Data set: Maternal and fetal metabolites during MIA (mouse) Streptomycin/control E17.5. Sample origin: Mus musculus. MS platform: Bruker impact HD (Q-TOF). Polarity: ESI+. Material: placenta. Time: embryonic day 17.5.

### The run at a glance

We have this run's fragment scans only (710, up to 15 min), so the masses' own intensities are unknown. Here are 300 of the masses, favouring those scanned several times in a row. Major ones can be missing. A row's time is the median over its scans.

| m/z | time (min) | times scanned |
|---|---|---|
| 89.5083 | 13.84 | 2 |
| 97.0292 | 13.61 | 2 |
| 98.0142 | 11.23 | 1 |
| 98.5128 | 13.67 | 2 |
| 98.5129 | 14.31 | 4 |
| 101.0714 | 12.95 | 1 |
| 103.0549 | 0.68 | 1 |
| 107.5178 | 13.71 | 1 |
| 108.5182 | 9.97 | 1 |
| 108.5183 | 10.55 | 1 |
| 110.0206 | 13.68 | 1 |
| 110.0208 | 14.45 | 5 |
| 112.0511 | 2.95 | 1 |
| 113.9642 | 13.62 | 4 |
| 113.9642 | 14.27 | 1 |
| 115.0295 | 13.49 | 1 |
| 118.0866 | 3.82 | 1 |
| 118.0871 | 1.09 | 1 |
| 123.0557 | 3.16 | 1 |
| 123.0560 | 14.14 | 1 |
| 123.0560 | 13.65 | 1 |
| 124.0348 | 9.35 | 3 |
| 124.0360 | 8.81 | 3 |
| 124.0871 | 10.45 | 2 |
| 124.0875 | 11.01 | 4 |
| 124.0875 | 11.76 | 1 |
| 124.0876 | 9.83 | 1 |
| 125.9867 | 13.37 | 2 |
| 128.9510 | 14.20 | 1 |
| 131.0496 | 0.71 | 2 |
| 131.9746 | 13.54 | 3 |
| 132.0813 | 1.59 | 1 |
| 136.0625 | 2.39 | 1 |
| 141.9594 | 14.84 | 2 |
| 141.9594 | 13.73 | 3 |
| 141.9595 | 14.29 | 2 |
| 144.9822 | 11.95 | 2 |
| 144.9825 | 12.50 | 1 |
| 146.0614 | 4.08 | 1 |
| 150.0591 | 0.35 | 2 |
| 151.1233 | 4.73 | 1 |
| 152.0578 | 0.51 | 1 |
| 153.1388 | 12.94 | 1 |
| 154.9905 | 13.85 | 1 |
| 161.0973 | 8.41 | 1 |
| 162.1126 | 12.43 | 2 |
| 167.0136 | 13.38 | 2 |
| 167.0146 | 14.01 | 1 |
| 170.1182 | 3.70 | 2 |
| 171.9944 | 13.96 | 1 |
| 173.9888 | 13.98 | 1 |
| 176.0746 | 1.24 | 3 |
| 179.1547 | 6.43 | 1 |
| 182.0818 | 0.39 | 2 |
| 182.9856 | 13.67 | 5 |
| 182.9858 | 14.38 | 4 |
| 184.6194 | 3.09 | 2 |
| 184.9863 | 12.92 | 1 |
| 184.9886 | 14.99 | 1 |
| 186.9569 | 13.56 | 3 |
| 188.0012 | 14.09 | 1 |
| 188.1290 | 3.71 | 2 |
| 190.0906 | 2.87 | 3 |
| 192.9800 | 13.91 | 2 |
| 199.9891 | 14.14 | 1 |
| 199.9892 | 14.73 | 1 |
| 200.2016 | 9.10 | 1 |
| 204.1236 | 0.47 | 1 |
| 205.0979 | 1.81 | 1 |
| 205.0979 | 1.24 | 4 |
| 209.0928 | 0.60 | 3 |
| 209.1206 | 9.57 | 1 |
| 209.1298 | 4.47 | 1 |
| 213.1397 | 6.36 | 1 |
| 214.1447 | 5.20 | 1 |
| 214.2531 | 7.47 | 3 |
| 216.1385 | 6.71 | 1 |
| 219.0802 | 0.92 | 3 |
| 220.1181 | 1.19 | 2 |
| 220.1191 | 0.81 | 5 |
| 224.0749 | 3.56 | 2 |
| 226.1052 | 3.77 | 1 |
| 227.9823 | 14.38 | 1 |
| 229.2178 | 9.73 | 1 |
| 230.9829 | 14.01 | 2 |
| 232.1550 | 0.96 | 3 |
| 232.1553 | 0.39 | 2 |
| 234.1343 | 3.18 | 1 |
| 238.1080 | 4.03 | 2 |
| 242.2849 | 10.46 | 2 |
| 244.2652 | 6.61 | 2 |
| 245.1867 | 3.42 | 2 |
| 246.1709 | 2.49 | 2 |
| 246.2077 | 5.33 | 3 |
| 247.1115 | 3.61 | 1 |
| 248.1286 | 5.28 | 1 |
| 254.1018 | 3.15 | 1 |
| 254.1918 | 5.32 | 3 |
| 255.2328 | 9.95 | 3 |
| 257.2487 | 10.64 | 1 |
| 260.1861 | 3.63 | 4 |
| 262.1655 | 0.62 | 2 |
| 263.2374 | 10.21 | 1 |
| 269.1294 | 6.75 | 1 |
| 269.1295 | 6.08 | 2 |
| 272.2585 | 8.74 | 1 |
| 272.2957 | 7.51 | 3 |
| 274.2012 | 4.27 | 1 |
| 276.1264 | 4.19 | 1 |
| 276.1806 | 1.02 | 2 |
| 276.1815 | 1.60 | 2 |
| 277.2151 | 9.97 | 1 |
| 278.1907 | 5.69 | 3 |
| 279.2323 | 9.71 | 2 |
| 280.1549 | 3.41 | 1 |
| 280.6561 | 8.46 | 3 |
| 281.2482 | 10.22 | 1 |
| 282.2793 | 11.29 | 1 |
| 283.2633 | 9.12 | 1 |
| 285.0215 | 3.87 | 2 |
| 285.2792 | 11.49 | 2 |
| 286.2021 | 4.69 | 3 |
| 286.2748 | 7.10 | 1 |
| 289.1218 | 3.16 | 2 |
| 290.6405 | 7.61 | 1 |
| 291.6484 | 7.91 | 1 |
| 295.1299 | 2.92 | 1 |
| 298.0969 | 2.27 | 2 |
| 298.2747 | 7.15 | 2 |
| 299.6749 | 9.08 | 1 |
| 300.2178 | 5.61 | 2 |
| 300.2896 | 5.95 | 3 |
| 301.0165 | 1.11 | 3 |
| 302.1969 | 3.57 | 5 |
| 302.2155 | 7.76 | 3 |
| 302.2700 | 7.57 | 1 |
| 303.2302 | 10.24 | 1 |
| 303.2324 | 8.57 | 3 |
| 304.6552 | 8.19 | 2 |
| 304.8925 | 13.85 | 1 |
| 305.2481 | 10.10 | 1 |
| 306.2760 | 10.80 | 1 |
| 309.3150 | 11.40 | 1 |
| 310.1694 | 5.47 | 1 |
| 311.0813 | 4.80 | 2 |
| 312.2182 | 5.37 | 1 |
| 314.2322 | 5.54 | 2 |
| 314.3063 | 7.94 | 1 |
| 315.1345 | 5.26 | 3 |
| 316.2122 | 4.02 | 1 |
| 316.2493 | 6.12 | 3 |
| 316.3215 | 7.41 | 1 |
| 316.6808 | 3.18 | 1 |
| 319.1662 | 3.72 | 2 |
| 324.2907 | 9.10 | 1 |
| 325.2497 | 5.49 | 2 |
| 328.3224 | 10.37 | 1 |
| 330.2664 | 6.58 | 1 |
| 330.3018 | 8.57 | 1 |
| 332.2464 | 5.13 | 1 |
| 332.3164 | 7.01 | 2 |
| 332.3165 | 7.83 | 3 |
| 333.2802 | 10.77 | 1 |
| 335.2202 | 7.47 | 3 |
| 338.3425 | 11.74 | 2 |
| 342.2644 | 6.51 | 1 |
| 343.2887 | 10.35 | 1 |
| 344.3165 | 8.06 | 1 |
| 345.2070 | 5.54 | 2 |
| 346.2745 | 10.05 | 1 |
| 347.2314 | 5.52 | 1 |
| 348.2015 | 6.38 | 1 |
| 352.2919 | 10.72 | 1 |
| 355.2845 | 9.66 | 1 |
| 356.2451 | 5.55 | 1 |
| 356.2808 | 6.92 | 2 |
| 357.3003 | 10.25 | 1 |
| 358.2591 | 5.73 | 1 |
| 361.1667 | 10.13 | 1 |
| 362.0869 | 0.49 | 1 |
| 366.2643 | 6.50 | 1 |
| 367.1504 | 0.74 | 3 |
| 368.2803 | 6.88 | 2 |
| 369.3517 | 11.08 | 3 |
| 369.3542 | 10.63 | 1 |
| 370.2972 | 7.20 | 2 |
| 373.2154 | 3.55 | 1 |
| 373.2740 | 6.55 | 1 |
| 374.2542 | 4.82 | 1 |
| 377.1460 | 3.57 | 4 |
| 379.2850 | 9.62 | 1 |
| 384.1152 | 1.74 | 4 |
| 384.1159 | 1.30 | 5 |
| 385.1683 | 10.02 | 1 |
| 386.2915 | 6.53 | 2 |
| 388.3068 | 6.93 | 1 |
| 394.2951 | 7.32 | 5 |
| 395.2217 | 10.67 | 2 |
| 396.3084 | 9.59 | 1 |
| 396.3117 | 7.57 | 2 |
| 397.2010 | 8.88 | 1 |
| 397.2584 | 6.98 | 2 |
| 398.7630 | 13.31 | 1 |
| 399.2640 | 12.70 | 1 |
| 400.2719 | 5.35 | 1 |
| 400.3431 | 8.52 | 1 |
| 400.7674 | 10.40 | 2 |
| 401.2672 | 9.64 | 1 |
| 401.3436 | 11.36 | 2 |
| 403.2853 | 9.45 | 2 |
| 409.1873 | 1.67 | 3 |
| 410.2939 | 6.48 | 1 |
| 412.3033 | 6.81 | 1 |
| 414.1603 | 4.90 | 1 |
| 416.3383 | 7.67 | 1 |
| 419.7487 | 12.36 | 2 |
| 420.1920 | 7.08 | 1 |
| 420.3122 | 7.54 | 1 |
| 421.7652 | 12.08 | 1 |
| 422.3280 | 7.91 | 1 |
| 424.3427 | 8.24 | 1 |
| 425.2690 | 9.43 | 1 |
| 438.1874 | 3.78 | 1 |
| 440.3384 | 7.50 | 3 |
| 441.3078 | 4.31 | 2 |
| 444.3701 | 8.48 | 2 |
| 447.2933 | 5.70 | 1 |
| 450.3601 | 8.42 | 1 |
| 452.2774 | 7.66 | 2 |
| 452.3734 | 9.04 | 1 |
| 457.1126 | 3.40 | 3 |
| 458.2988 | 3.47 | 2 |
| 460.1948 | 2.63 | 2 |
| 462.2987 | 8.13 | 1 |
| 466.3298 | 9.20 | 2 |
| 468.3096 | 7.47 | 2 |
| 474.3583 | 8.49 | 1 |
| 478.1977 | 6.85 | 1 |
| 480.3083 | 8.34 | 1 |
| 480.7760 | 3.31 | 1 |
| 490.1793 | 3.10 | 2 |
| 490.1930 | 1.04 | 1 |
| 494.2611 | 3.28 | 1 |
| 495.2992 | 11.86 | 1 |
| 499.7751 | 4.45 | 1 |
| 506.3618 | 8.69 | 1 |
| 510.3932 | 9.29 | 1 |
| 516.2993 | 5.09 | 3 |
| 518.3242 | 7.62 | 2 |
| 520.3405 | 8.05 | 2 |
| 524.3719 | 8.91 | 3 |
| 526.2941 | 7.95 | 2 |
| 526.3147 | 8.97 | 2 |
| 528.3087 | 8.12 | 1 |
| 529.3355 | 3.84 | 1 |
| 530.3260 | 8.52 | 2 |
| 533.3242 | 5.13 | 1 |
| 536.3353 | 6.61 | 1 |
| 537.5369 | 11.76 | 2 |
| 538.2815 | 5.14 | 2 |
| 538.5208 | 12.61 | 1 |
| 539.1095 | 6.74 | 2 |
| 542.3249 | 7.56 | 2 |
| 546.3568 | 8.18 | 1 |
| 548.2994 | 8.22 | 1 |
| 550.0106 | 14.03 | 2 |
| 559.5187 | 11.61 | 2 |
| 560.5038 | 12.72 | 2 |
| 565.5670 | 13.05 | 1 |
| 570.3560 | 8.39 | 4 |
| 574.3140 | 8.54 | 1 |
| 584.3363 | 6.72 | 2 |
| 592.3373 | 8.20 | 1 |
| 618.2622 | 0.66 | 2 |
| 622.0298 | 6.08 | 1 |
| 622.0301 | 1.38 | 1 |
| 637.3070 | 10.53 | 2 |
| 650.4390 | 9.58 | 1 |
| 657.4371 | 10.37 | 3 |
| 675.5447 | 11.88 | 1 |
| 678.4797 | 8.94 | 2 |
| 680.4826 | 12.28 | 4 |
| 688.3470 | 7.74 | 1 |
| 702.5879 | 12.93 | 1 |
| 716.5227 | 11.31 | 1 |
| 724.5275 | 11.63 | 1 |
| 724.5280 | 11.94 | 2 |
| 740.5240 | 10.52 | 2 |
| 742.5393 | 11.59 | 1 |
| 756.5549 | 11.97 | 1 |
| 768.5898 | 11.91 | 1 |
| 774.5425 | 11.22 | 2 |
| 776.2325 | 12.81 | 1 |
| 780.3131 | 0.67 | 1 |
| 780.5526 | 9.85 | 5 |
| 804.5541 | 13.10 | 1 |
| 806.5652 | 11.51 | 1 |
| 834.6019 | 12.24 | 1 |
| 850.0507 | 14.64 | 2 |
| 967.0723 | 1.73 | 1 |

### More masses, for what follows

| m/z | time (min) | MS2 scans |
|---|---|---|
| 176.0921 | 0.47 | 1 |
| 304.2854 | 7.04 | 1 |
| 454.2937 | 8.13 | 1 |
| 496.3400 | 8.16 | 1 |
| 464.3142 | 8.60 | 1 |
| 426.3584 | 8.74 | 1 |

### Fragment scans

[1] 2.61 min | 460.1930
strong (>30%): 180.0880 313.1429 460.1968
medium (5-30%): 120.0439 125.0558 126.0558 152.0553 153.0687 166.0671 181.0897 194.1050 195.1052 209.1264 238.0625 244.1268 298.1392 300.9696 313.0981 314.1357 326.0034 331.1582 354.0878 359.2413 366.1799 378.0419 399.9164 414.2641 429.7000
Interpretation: Peaks explained: 313.1429 C15H17N6O2+, 152.0553 C4H10NO5+. Tentatively 5-methyltetrahydrofolic acid, CN1c2c(nc(N)[nH]c2=O)NCC1CNc1ccc(C(=O)NC(CCC(=O)O)C(=O)O)cc1 (C20H25N7O6, [M+H]+).
Chance of each structure for C20H25N7O6 [M+H]+:
5-methyltetrahydrofolic acid, CN1c2c(nc(N)[nH]c2=O)NCC1CNc1ccc(C(=O)NC(CCC(=O)O)C(=O)O)cc1: 0.58
Nc1nc2c(c(=O)[nH]1)NC(CCNc1ccc(C(=O)NC(CCC(=O)O)C(=O)O)cc1)CN2: 0.05
none of these: 0.37

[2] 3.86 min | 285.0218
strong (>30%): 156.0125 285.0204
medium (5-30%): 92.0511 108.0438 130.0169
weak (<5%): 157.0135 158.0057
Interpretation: Sulfachloropyridazine, C10H9ClN4O2S, [M+H]+, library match (level 2). SMILES Nc1ccc(S(=O)(=O)Nc2ccc(Cl)nn2)cc1 Could also be Sulfaclozine (Nc1ccc(S(=O)(=O)Nc2cncc(Cl)n2)cc1).

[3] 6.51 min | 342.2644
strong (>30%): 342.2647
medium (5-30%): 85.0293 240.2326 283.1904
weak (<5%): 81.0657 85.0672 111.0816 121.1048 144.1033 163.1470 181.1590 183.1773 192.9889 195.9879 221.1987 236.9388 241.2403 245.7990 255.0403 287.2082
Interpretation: CAR 12:1, C19H35NO4, [M+H]+; acylcarnitine by its class-specific fragments. Double-bond position and branching are not determined.

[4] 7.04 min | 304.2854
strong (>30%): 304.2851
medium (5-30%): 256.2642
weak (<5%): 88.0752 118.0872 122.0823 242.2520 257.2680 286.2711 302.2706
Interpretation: [M+H]+ of C17H37NO3; a weak lead is N,N-bis(2-hydroxyethyl)tridecan-1-amine oxide, CCCCCCCCCCCCC[N+]([O-])(CCO)CCO or something close to it. Class: Organonitrogen compounds.
Chance of each structure for C17H37NO3 [M+H]+:
N,N-bis(2-hydroxyethyl)tridecan-1-amine oxide, CCCCCCCCCCCCC[N+]([O-])(CCO)CCO: 0.39
none of these: 0.61

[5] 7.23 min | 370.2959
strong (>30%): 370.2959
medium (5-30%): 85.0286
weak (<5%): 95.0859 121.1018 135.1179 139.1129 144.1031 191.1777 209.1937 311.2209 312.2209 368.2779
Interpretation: Tentatively the lipid CAR 14:1 (C21H40NO4, [M]+).

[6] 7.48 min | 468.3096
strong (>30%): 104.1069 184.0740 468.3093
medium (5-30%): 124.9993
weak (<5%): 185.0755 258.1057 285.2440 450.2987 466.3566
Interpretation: Fragment formulas: 450.2987 C22H45NO6P+, 285.2440 C17H33O3+, 184.0740 C5H15NO4P+, 104.1069 C5H14NO+. [M+H]+ of LPC 14:0, C22H46NO7P (rule-based lipid annotation). The spectrum gives chain length, not branching or attachment site.

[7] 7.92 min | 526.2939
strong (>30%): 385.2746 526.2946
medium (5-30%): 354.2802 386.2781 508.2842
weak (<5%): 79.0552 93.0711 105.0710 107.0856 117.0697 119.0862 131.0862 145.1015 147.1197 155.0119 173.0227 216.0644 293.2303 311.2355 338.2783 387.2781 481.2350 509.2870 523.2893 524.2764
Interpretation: Peaks explained: 508.2842 C27H43NO6P+, 354.2802 C24H36NO+. Level 3: LPE 22:6 | C27H44NO7P | [M+H]+.

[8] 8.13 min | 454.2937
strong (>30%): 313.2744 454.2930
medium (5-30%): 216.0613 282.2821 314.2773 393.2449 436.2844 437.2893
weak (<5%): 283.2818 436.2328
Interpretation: Fragment formulas: 436.2844 C21H43NO6P+, 313.2744 C19H37O3+. Level 3: LPE 16:0 | C21H44NO7P | [M+H]+.

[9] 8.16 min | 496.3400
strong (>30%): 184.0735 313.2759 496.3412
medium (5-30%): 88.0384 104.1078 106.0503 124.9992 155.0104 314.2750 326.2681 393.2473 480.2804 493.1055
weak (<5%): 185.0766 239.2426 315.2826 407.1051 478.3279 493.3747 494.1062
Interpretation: [M+H]+ of LPC 16:0, C24H50NO7P (rule-based lipid annotation). Branching and the place of the chain on the backbone are not determined.

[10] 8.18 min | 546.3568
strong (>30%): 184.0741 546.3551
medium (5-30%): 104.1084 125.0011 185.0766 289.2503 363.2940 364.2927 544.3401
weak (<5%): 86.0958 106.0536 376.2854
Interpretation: LPC 20:3, C28H52NO7P, [M+H]+; lysophosphatidylcholine by its class-specific fragments.

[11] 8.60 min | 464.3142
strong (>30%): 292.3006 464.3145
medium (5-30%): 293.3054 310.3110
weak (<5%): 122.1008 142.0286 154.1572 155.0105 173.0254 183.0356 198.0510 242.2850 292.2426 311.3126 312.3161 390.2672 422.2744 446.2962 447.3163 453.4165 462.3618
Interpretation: Tentatively the lipid LPE O-18:2 (C23H46NO6P, [M+H]+). This scan alone may not settle the call.

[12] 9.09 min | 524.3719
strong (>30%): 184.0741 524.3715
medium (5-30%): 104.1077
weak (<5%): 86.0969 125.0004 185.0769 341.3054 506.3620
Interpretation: Level 3: LPC 18:0 | C26H54NO7P | [M+H]+.

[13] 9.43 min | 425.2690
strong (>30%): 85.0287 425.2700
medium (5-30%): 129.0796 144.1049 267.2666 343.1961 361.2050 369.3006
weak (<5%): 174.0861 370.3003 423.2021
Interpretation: [M+H]+ of C20H41O7P; a weak lead is CCCCCCCCCCCCCCCC(=O)OCC(O)COP(=O)(O)OC or something close to it. This scan alone may not settle the call.

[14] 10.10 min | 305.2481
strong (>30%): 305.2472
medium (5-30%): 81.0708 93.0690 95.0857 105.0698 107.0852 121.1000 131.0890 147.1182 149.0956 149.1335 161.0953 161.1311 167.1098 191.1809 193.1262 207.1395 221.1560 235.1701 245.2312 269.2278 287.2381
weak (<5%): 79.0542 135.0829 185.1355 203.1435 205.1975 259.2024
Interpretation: Likely the lipid FA 20:4 (C20H32O2, [M+H]+).

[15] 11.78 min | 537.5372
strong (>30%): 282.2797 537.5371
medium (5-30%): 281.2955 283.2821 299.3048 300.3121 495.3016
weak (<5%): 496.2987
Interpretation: [M+H]+ of C34H68N2O2; a weak lead is N-[2-(hexadecanoylamino)ethyl]hexadecanamide, CCCCCCCCCCCCCCCC(=O)NCCNC(=O)CCCCCCCCCCCCCCC or something close to it. This scan alone may not settle the call.

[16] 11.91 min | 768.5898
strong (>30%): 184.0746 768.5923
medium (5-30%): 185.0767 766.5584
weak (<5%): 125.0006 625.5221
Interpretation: Lipid: PC O-36:4 (C44H82NO7P, [M+H]+).

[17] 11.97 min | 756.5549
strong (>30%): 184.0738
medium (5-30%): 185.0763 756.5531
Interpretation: PC 34:3, C42H78NO8P, [M+H]+; phosphatidylcholine by its class-specific fragments.

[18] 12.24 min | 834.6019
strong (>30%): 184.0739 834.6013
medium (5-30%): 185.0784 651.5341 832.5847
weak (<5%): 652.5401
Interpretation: Fragments: 651.5341 C36H76O7P+, 184.0739 C5H15NO4P+. Fragments are those of a phosphatidylcholine. Mass fits PC 40:6, C48H84NO8P, as [M+H]+. Sum composition; the individual chains are not resolved.

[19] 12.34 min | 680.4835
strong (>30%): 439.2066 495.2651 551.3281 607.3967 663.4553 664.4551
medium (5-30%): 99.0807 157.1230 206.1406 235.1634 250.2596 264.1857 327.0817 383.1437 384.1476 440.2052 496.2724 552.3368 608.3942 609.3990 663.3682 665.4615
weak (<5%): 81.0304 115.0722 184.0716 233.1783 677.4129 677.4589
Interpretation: Likely Tris(2,4-di-tert-butylphenyl)phosphate, CC(C)(C)c1ccc(OP(=O)(Oc2ccc(C(C)(C)C)cc2C(C)(C)C)Oc2ccc(C(C)(C)C)cc2C(C)(C)C)c(C(C)(C)C)c1 or a close isomer (C42H63O4P, [M+NH4]+).

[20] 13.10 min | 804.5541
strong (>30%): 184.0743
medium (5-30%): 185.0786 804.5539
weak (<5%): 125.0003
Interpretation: [M+H]+ of PC 38:7, C46H78NO8P.

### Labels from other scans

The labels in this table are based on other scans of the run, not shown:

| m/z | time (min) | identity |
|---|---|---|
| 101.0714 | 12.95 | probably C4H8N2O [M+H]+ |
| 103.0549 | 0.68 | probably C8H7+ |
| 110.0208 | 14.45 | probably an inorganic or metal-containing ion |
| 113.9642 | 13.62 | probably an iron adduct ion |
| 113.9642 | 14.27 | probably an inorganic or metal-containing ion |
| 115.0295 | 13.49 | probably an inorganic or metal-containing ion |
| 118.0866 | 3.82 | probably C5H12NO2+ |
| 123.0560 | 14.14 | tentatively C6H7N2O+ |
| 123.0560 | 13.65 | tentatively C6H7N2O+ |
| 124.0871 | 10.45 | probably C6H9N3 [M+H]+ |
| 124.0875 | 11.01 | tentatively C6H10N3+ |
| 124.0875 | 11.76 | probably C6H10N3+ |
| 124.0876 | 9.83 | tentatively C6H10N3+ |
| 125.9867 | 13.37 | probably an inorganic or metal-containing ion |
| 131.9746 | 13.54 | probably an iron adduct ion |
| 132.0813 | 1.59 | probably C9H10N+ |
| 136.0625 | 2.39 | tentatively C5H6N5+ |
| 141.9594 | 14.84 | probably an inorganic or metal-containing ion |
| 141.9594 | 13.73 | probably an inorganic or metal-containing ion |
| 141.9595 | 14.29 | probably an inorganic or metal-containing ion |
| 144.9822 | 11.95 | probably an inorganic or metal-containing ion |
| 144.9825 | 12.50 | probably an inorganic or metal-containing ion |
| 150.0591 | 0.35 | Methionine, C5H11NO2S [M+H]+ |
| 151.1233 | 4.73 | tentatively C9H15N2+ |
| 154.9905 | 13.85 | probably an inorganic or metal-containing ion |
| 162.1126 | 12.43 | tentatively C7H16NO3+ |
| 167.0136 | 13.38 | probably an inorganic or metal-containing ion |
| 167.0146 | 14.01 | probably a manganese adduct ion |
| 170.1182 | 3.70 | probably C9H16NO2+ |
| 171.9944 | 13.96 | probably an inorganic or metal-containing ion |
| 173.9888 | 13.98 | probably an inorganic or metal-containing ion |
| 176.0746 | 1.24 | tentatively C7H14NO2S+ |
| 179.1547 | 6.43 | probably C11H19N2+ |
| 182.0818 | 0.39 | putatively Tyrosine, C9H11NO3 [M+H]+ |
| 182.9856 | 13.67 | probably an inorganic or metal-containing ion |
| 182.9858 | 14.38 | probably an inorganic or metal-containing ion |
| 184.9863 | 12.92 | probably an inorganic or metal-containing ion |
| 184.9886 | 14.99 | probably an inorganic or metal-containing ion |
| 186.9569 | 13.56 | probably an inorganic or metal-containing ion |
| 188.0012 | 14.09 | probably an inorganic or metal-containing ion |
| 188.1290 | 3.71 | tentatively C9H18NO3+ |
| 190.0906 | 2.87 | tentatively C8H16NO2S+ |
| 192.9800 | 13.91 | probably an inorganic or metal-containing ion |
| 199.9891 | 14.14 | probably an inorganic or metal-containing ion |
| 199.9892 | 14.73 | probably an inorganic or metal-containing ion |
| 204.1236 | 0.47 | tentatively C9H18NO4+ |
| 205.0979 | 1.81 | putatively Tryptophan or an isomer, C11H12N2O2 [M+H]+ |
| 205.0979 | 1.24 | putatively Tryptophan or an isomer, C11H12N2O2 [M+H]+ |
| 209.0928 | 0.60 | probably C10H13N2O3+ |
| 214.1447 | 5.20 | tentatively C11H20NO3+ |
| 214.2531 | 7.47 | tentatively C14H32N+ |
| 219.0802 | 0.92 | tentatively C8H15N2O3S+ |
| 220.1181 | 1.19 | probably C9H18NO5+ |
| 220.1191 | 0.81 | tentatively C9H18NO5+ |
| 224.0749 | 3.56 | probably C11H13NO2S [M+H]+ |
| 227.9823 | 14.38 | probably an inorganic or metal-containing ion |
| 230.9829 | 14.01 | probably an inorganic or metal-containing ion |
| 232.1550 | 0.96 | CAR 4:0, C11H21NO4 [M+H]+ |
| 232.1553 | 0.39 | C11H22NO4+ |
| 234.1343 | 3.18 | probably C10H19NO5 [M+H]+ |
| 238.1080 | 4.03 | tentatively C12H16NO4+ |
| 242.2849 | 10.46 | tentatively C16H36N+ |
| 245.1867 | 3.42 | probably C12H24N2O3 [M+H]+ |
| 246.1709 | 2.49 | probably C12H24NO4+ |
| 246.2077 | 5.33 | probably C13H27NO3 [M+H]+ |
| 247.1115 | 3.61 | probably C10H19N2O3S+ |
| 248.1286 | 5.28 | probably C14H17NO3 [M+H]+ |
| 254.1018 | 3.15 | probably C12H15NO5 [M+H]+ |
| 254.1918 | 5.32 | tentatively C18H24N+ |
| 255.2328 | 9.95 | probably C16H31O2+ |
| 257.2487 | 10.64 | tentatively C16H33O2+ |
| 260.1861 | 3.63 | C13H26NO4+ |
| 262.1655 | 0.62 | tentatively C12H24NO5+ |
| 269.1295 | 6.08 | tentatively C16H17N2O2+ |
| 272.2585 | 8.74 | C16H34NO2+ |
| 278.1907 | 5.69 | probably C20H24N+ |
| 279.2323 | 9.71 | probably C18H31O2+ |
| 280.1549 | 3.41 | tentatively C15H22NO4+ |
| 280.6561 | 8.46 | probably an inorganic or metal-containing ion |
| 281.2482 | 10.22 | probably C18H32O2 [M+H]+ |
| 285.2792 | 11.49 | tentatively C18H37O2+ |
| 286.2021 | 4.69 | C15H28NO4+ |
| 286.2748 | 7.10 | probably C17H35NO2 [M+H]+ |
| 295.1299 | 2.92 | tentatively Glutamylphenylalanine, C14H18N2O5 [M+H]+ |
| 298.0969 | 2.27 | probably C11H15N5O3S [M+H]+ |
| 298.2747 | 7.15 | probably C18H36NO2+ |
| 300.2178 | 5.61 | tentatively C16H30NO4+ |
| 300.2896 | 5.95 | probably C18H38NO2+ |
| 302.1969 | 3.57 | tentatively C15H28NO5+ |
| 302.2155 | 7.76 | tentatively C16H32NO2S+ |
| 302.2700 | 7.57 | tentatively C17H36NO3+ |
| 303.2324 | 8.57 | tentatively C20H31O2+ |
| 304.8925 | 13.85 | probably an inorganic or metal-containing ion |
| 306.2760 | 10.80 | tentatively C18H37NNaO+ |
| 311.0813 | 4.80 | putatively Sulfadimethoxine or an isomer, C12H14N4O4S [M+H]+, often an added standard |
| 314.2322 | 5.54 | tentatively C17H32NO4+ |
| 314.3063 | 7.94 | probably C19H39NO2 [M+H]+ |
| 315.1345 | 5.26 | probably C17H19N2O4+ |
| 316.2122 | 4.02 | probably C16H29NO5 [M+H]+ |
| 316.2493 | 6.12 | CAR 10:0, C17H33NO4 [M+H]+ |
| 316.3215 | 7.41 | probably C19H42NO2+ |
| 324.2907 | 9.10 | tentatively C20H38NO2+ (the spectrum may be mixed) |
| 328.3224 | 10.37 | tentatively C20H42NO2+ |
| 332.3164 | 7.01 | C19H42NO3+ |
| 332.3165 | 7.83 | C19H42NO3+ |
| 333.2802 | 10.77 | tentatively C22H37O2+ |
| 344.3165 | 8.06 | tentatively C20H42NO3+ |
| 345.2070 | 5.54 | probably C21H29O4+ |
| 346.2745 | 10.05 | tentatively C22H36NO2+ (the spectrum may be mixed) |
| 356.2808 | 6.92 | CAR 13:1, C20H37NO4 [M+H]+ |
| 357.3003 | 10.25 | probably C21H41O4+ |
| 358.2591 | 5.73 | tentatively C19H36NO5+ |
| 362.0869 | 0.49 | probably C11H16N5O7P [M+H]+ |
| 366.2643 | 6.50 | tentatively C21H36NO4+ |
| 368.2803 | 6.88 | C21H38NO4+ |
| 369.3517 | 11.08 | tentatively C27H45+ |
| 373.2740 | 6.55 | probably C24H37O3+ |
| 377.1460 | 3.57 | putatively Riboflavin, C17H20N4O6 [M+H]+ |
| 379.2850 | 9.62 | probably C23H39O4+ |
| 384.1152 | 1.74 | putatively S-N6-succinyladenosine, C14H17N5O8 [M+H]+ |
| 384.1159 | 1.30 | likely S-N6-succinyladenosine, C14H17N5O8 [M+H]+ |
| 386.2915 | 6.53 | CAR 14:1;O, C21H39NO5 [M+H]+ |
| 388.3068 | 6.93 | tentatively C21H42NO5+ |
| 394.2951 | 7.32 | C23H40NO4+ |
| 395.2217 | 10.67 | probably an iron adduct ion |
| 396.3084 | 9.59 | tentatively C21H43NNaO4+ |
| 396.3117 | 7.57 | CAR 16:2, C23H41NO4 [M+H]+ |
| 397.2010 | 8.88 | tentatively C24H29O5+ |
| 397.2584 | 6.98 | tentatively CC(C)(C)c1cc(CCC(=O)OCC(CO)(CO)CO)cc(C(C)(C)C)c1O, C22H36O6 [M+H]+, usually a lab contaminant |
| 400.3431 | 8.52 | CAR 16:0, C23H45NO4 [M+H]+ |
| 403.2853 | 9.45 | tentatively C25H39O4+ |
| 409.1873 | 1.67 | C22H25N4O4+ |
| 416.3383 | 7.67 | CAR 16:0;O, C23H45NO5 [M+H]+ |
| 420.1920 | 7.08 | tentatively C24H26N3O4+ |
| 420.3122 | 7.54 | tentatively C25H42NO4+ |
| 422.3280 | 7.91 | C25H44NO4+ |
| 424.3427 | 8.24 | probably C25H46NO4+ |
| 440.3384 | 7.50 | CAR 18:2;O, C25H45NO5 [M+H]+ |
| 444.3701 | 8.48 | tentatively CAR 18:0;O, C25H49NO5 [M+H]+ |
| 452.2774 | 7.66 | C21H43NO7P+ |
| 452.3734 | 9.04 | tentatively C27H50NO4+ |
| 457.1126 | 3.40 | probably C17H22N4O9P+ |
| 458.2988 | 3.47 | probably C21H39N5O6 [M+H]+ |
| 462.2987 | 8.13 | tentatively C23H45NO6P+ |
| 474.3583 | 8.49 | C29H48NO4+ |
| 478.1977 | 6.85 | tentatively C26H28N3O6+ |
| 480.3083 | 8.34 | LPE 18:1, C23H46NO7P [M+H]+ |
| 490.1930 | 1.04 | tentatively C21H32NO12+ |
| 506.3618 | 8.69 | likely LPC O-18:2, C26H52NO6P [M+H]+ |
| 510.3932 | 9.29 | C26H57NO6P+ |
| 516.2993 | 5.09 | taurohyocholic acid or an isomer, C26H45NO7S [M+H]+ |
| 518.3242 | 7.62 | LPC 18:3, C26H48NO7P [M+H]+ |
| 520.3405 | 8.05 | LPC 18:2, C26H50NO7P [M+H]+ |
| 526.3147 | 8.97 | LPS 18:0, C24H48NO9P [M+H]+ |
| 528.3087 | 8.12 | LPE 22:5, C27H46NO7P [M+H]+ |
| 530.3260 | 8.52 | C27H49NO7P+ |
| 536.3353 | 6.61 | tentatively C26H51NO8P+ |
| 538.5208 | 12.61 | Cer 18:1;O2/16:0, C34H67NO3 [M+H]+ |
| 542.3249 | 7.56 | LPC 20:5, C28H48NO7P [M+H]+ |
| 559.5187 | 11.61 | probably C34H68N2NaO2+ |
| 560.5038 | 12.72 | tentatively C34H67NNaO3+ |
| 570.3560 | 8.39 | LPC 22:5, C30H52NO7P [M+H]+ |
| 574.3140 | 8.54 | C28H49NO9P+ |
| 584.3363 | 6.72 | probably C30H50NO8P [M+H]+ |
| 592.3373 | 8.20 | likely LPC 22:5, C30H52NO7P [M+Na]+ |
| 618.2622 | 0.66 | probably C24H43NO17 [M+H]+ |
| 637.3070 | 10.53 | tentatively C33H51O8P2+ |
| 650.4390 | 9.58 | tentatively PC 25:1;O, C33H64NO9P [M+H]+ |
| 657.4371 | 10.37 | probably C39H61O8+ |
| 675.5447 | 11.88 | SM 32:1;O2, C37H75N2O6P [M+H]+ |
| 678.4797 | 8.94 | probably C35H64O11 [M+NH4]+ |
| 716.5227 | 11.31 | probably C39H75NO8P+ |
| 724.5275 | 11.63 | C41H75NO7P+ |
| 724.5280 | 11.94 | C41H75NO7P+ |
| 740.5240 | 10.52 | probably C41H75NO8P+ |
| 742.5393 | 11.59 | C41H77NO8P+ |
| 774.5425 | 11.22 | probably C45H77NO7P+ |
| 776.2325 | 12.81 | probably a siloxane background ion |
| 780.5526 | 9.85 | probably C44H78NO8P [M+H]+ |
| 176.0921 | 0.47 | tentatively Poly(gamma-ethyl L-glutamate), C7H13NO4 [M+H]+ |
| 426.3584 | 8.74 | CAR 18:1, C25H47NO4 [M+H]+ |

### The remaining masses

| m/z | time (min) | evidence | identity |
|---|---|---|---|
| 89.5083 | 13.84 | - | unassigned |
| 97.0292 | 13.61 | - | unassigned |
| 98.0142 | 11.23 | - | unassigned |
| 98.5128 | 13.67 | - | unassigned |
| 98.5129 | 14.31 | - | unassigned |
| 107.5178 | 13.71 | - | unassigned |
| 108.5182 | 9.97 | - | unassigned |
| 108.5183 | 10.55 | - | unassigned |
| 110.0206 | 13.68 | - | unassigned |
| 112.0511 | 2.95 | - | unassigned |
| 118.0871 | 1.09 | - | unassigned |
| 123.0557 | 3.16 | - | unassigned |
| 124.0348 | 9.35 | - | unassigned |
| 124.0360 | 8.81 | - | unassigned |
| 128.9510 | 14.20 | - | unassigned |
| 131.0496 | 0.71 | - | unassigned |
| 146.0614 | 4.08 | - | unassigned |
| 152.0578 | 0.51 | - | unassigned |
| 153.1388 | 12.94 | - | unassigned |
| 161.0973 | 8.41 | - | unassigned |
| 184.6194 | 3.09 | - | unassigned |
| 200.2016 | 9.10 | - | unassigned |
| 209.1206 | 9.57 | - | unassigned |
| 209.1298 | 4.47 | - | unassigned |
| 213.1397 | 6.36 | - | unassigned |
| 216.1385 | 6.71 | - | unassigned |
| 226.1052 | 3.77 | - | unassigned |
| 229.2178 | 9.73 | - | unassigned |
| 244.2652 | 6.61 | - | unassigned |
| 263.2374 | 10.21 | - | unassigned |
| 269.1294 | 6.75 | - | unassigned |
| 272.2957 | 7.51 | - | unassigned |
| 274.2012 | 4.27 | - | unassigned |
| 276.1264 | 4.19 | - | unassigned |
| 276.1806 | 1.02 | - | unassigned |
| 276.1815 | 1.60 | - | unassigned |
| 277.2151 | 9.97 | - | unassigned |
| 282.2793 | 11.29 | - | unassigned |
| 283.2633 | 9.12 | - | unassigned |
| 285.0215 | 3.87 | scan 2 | putatively Sulfachloropyridazine or an isomer, C10H9ClN4O2S [M+H]+, often an added standard |
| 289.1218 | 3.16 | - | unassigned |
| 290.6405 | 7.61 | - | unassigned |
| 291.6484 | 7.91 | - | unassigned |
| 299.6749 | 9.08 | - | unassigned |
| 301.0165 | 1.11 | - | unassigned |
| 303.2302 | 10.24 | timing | probably [M+Na]+ of the molecule that gives 281.2482 (C18H32O2) |
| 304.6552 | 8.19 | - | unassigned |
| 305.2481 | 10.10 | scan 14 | likely FA 20:4, C20H32O2 [M+H]+ |
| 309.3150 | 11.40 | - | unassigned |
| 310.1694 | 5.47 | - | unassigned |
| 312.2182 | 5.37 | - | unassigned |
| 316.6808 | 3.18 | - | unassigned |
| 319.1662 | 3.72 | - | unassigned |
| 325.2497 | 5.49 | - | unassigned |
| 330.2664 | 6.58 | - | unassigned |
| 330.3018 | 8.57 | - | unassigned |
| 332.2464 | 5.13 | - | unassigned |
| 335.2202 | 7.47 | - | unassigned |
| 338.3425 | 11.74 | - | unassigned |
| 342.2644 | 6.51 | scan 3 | CAR 12:1, C19H35NO4 [M+H]+ |
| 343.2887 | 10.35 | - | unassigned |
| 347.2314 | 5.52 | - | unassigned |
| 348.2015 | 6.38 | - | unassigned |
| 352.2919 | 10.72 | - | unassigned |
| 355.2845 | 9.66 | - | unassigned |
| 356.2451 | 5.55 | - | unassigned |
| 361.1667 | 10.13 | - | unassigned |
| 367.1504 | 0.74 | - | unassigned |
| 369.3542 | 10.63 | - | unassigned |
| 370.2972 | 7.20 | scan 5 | tentatively CAR 14:1, C21H40NO4 [M]+ |
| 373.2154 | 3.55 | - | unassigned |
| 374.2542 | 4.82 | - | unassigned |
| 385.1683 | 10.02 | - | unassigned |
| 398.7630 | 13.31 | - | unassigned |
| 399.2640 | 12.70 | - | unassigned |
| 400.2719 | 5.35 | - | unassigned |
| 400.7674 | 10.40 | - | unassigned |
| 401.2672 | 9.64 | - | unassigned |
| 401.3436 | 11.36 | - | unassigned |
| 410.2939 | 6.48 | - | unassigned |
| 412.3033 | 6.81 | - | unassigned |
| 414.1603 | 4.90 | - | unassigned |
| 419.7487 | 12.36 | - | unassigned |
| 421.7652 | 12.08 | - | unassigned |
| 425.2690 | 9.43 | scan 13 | tentatively CCCCCCCCCCCCCCCC(=O)OCC(O)COP(=O)(O)OC or an isomer, C20H41O7P [M+H]+ |
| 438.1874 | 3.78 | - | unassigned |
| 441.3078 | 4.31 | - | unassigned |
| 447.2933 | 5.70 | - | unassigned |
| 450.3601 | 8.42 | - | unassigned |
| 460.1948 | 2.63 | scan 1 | tentatively 5-methyltetrahydrofolic acid, C20H25N7O6 [M+H]+ |
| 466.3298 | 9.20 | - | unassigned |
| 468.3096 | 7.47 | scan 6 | LPC 14:0, C22H46NO7P [M+H]+ |
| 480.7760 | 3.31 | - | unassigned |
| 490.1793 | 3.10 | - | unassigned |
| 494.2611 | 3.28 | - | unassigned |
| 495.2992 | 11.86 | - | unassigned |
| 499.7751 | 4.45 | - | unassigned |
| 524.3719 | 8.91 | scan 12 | LPC 18:0, C26H54NO7P [M+H]+ |
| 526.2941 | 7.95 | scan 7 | LPE 22:6, C27H44NO7P [M+H]+ |
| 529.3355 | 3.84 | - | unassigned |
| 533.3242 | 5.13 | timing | probably [M+NH4]+ of the molecule that gives 516.2993 (taurohyocholic acid or an isomer) |
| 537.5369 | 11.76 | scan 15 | tentatively N-[2-(hexadecanoylamino)ethyl]hexadecanamide or an isomer, C34H68N2O2 [M+H]+, usually a lab contaminant |
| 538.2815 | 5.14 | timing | probably [M+Na]+ of the molecule that gives 516.2993 (taurohyocholic acid or an isomer) |
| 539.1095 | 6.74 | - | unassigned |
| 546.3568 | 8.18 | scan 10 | LPC 20:3, C28H52NO7P [M+H]+ |
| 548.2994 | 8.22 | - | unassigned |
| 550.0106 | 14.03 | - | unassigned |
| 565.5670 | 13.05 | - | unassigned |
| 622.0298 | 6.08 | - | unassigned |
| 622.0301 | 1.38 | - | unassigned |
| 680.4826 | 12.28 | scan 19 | likely Tris(2,4-di-tert-butylphenyl)phosphate or an isomer, C42H63O4P [M+NH4]+, usually a lab contaminant |
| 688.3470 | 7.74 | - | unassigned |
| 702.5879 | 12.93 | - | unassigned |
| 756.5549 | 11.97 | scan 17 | PC 34:3, C42H78NO8P [M+H]+ |
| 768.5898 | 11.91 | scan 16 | PC O-36:4, C44H82NO7P [M+H]+ |
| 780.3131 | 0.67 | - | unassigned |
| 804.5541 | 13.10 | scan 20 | PC 38:7, C46H78NO8P [M+H]+ |
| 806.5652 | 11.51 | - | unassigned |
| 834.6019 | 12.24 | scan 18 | PC 40:6, C48H84NO8P [M+H]+ |
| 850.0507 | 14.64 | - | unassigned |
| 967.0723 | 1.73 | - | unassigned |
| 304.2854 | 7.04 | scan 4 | tentatively N,N-bis(2-hydroxyethyl)tridecan-1-amine oxide or an isomer, C17H37NO3 [M+H]+, usually a lab contaminant |
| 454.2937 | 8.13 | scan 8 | LPE 16:0, C21H44NO7P [M+H]+ |
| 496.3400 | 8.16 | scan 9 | LPC 16:0, C24H50NO7P [M+H]+ |
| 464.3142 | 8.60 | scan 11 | tentatively LPE O-18:2, C23H46NO6P [M+H]+ |

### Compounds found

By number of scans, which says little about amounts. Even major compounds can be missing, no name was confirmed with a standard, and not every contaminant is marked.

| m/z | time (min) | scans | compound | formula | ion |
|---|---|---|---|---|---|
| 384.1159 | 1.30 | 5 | likely S-N6-succinyladenosine | C14H17N5O8 | [M+H]+ |
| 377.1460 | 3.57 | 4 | putatively Riboflavin | C17H20N4O6 | [M+H]+ |
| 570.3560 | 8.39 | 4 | LPC 22:5 | C30H52NO7P | [M+H]+ |
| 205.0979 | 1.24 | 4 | putatively Tryptophan or an isomer | C11H12N2O2 | [M+H]+ |
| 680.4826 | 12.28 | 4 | likely Tris(2,4-di-tert-butylphenyl)phosphate or an isomer, usually a lab contaminant | C42H63O4P | [M+NH4]+ |
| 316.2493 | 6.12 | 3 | CAR 10:0 | C17H33NO4 | [M+H]+ |
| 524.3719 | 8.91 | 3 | LPC 18:0 | C26H54NO7P | [M+H]+ |
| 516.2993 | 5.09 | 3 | taurohyocholic acid or an isomer | C26H45NO7S | [M+H]+ |
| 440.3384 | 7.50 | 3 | CAR 18:2;O | C25H45NO5 | [M+H]+ |
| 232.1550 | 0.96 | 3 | CAR 4:0 | C11H21NO4 | [M+H]+ |
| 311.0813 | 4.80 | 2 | putatively Sulfadimethoxine or an isomer, often an added standard | C12H14N4O4S | [M+H]+ |
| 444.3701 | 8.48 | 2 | tentatively CAR 18:0;O | C25H49NO5 | [M+H]+ |
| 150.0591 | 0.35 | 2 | Methionine | C5H11NO2S | [M+H]+ |
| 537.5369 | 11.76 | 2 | tentatively N-[2-(hexadecanoylamino)ethyl]hexadecanamide or an isomer, usually a lab contaminant | C34H68N2O2 | [M+H]+ |
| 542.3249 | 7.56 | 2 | LPC 20:5 | C28H48NO7P | [M+H]+ |
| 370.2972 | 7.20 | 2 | tentatively CAR 14:1 | C21H40NO4 | [M]+ |
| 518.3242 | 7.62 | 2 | LPC 18:3 | C26H48NO7P | [M+H]+ |
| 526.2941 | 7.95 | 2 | LPE 22:6 | C27H44NO7P | [M+H]+ |
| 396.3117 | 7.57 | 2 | CAR 16:2 | C23H41NO4 | [M+H]+ |
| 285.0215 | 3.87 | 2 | putatively Sulfachloropyridazine or an isomer, often an added standard | C10H9ClN4O2S | [M+H]+ |
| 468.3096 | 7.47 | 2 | LPC 14:0 | C22H46NO7P | [M+H]+ |
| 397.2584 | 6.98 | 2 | tentatively CC(C)(C)c1cc(CCC(=O)OCC(CO)(CO)CO)cc(C(C)(C)C)c1O, usually a lab contaminant | C22H36O6 | [M+H]+ |
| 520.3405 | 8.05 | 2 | LPC 18:2 | C26H50NO7P | [M+H]+ |
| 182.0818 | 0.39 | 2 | putatively Tyrosine | C9H11NO3 | [M+H]+ |
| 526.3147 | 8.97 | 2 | LPS 18:0 | C24H48NO9P | [M+H]+ |
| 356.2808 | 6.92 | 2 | CAR 13:1 | C20H37NO4 | [M+H]+ |
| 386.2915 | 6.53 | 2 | CAR 14:1;O | C21H39NO5 | [M+H]+ |
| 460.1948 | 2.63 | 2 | tentatively 5-methyltetrahydrofolic acid | C20H25N7O6 | [M+H]+ |
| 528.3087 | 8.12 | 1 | LPE 22:5 | C27H46NO7P | [M+H]+ |
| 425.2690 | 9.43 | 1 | tentatively CCCCCCCCCCCCCCCC(=O)OCC(O)COP(=O)(O)OC or an isomer | C20H41O7P | [M+H]+ |
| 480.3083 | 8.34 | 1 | LPE 18:1 | C23H46NO7P | [M+H]+ |
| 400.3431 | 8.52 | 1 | CAR 16:0 | C23H45NO4 | [M+H]+ |
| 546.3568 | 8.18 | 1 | LPC 20:3 | C28H52NO7P | [M+H]+ |
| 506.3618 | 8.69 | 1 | likely LPC O-18:2 | C26H52NO6P | [M+H]+ |
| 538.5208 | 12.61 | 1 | Cer 18:1;O2/16:0 | C34H67NO3 | [M+H]+ |
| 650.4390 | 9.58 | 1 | tentatively PC 25:1;O | C33H64NO9P | [M+H]+ |
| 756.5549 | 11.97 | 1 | PC 34:3 | C42H78NO8P | [M+H]+ |
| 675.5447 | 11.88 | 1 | SM 32:1;O2 | C37H75N2O6P | [M+H]+ |
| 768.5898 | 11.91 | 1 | PC O-36:4 | C44H82NO7P | [M+H]+ |
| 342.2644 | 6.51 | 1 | CAR 12:1 | C19H35NO4 | [M+H]+ |
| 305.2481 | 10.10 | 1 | likely FA 20:4 | C20H32O2 | [M+H]+ |
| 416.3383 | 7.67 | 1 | CAR 16:0;O | C23H45NO5 | [M+H]+ |
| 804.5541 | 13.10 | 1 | PC 38:7 | C46H78NO8P | [M+H]+ |
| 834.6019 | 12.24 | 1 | PC 40:6 | C48H84NO8P | [M+H]+ |
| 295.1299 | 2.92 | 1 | tentatively Glutamylphenylalanine | C14H18N2O5 | [M+H]+ |
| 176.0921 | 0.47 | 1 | tentatively Poly(gamma-ethyl L-glutamate) | C7H13NO4 | [M+H]+ |
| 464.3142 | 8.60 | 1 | tentatively LPE O-18:2 | C23H46NO6P | [M+H]+ |
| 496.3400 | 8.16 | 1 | LPC 16:0 | C24H50NO7P | [M+H]+ |
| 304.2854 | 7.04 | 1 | tentatively N,N-bis(2-hydroxyethyl)tridecan-1-amine oxide or an isomer, usually a lab contaminant | C17H37NO3 | [M+H]+ |
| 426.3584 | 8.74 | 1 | CAR 18:1 | C25H47NO4 | [M+H]+ |
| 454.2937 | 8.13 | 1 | LPE 16:0 | C21H44NO7P | [M+H]+ |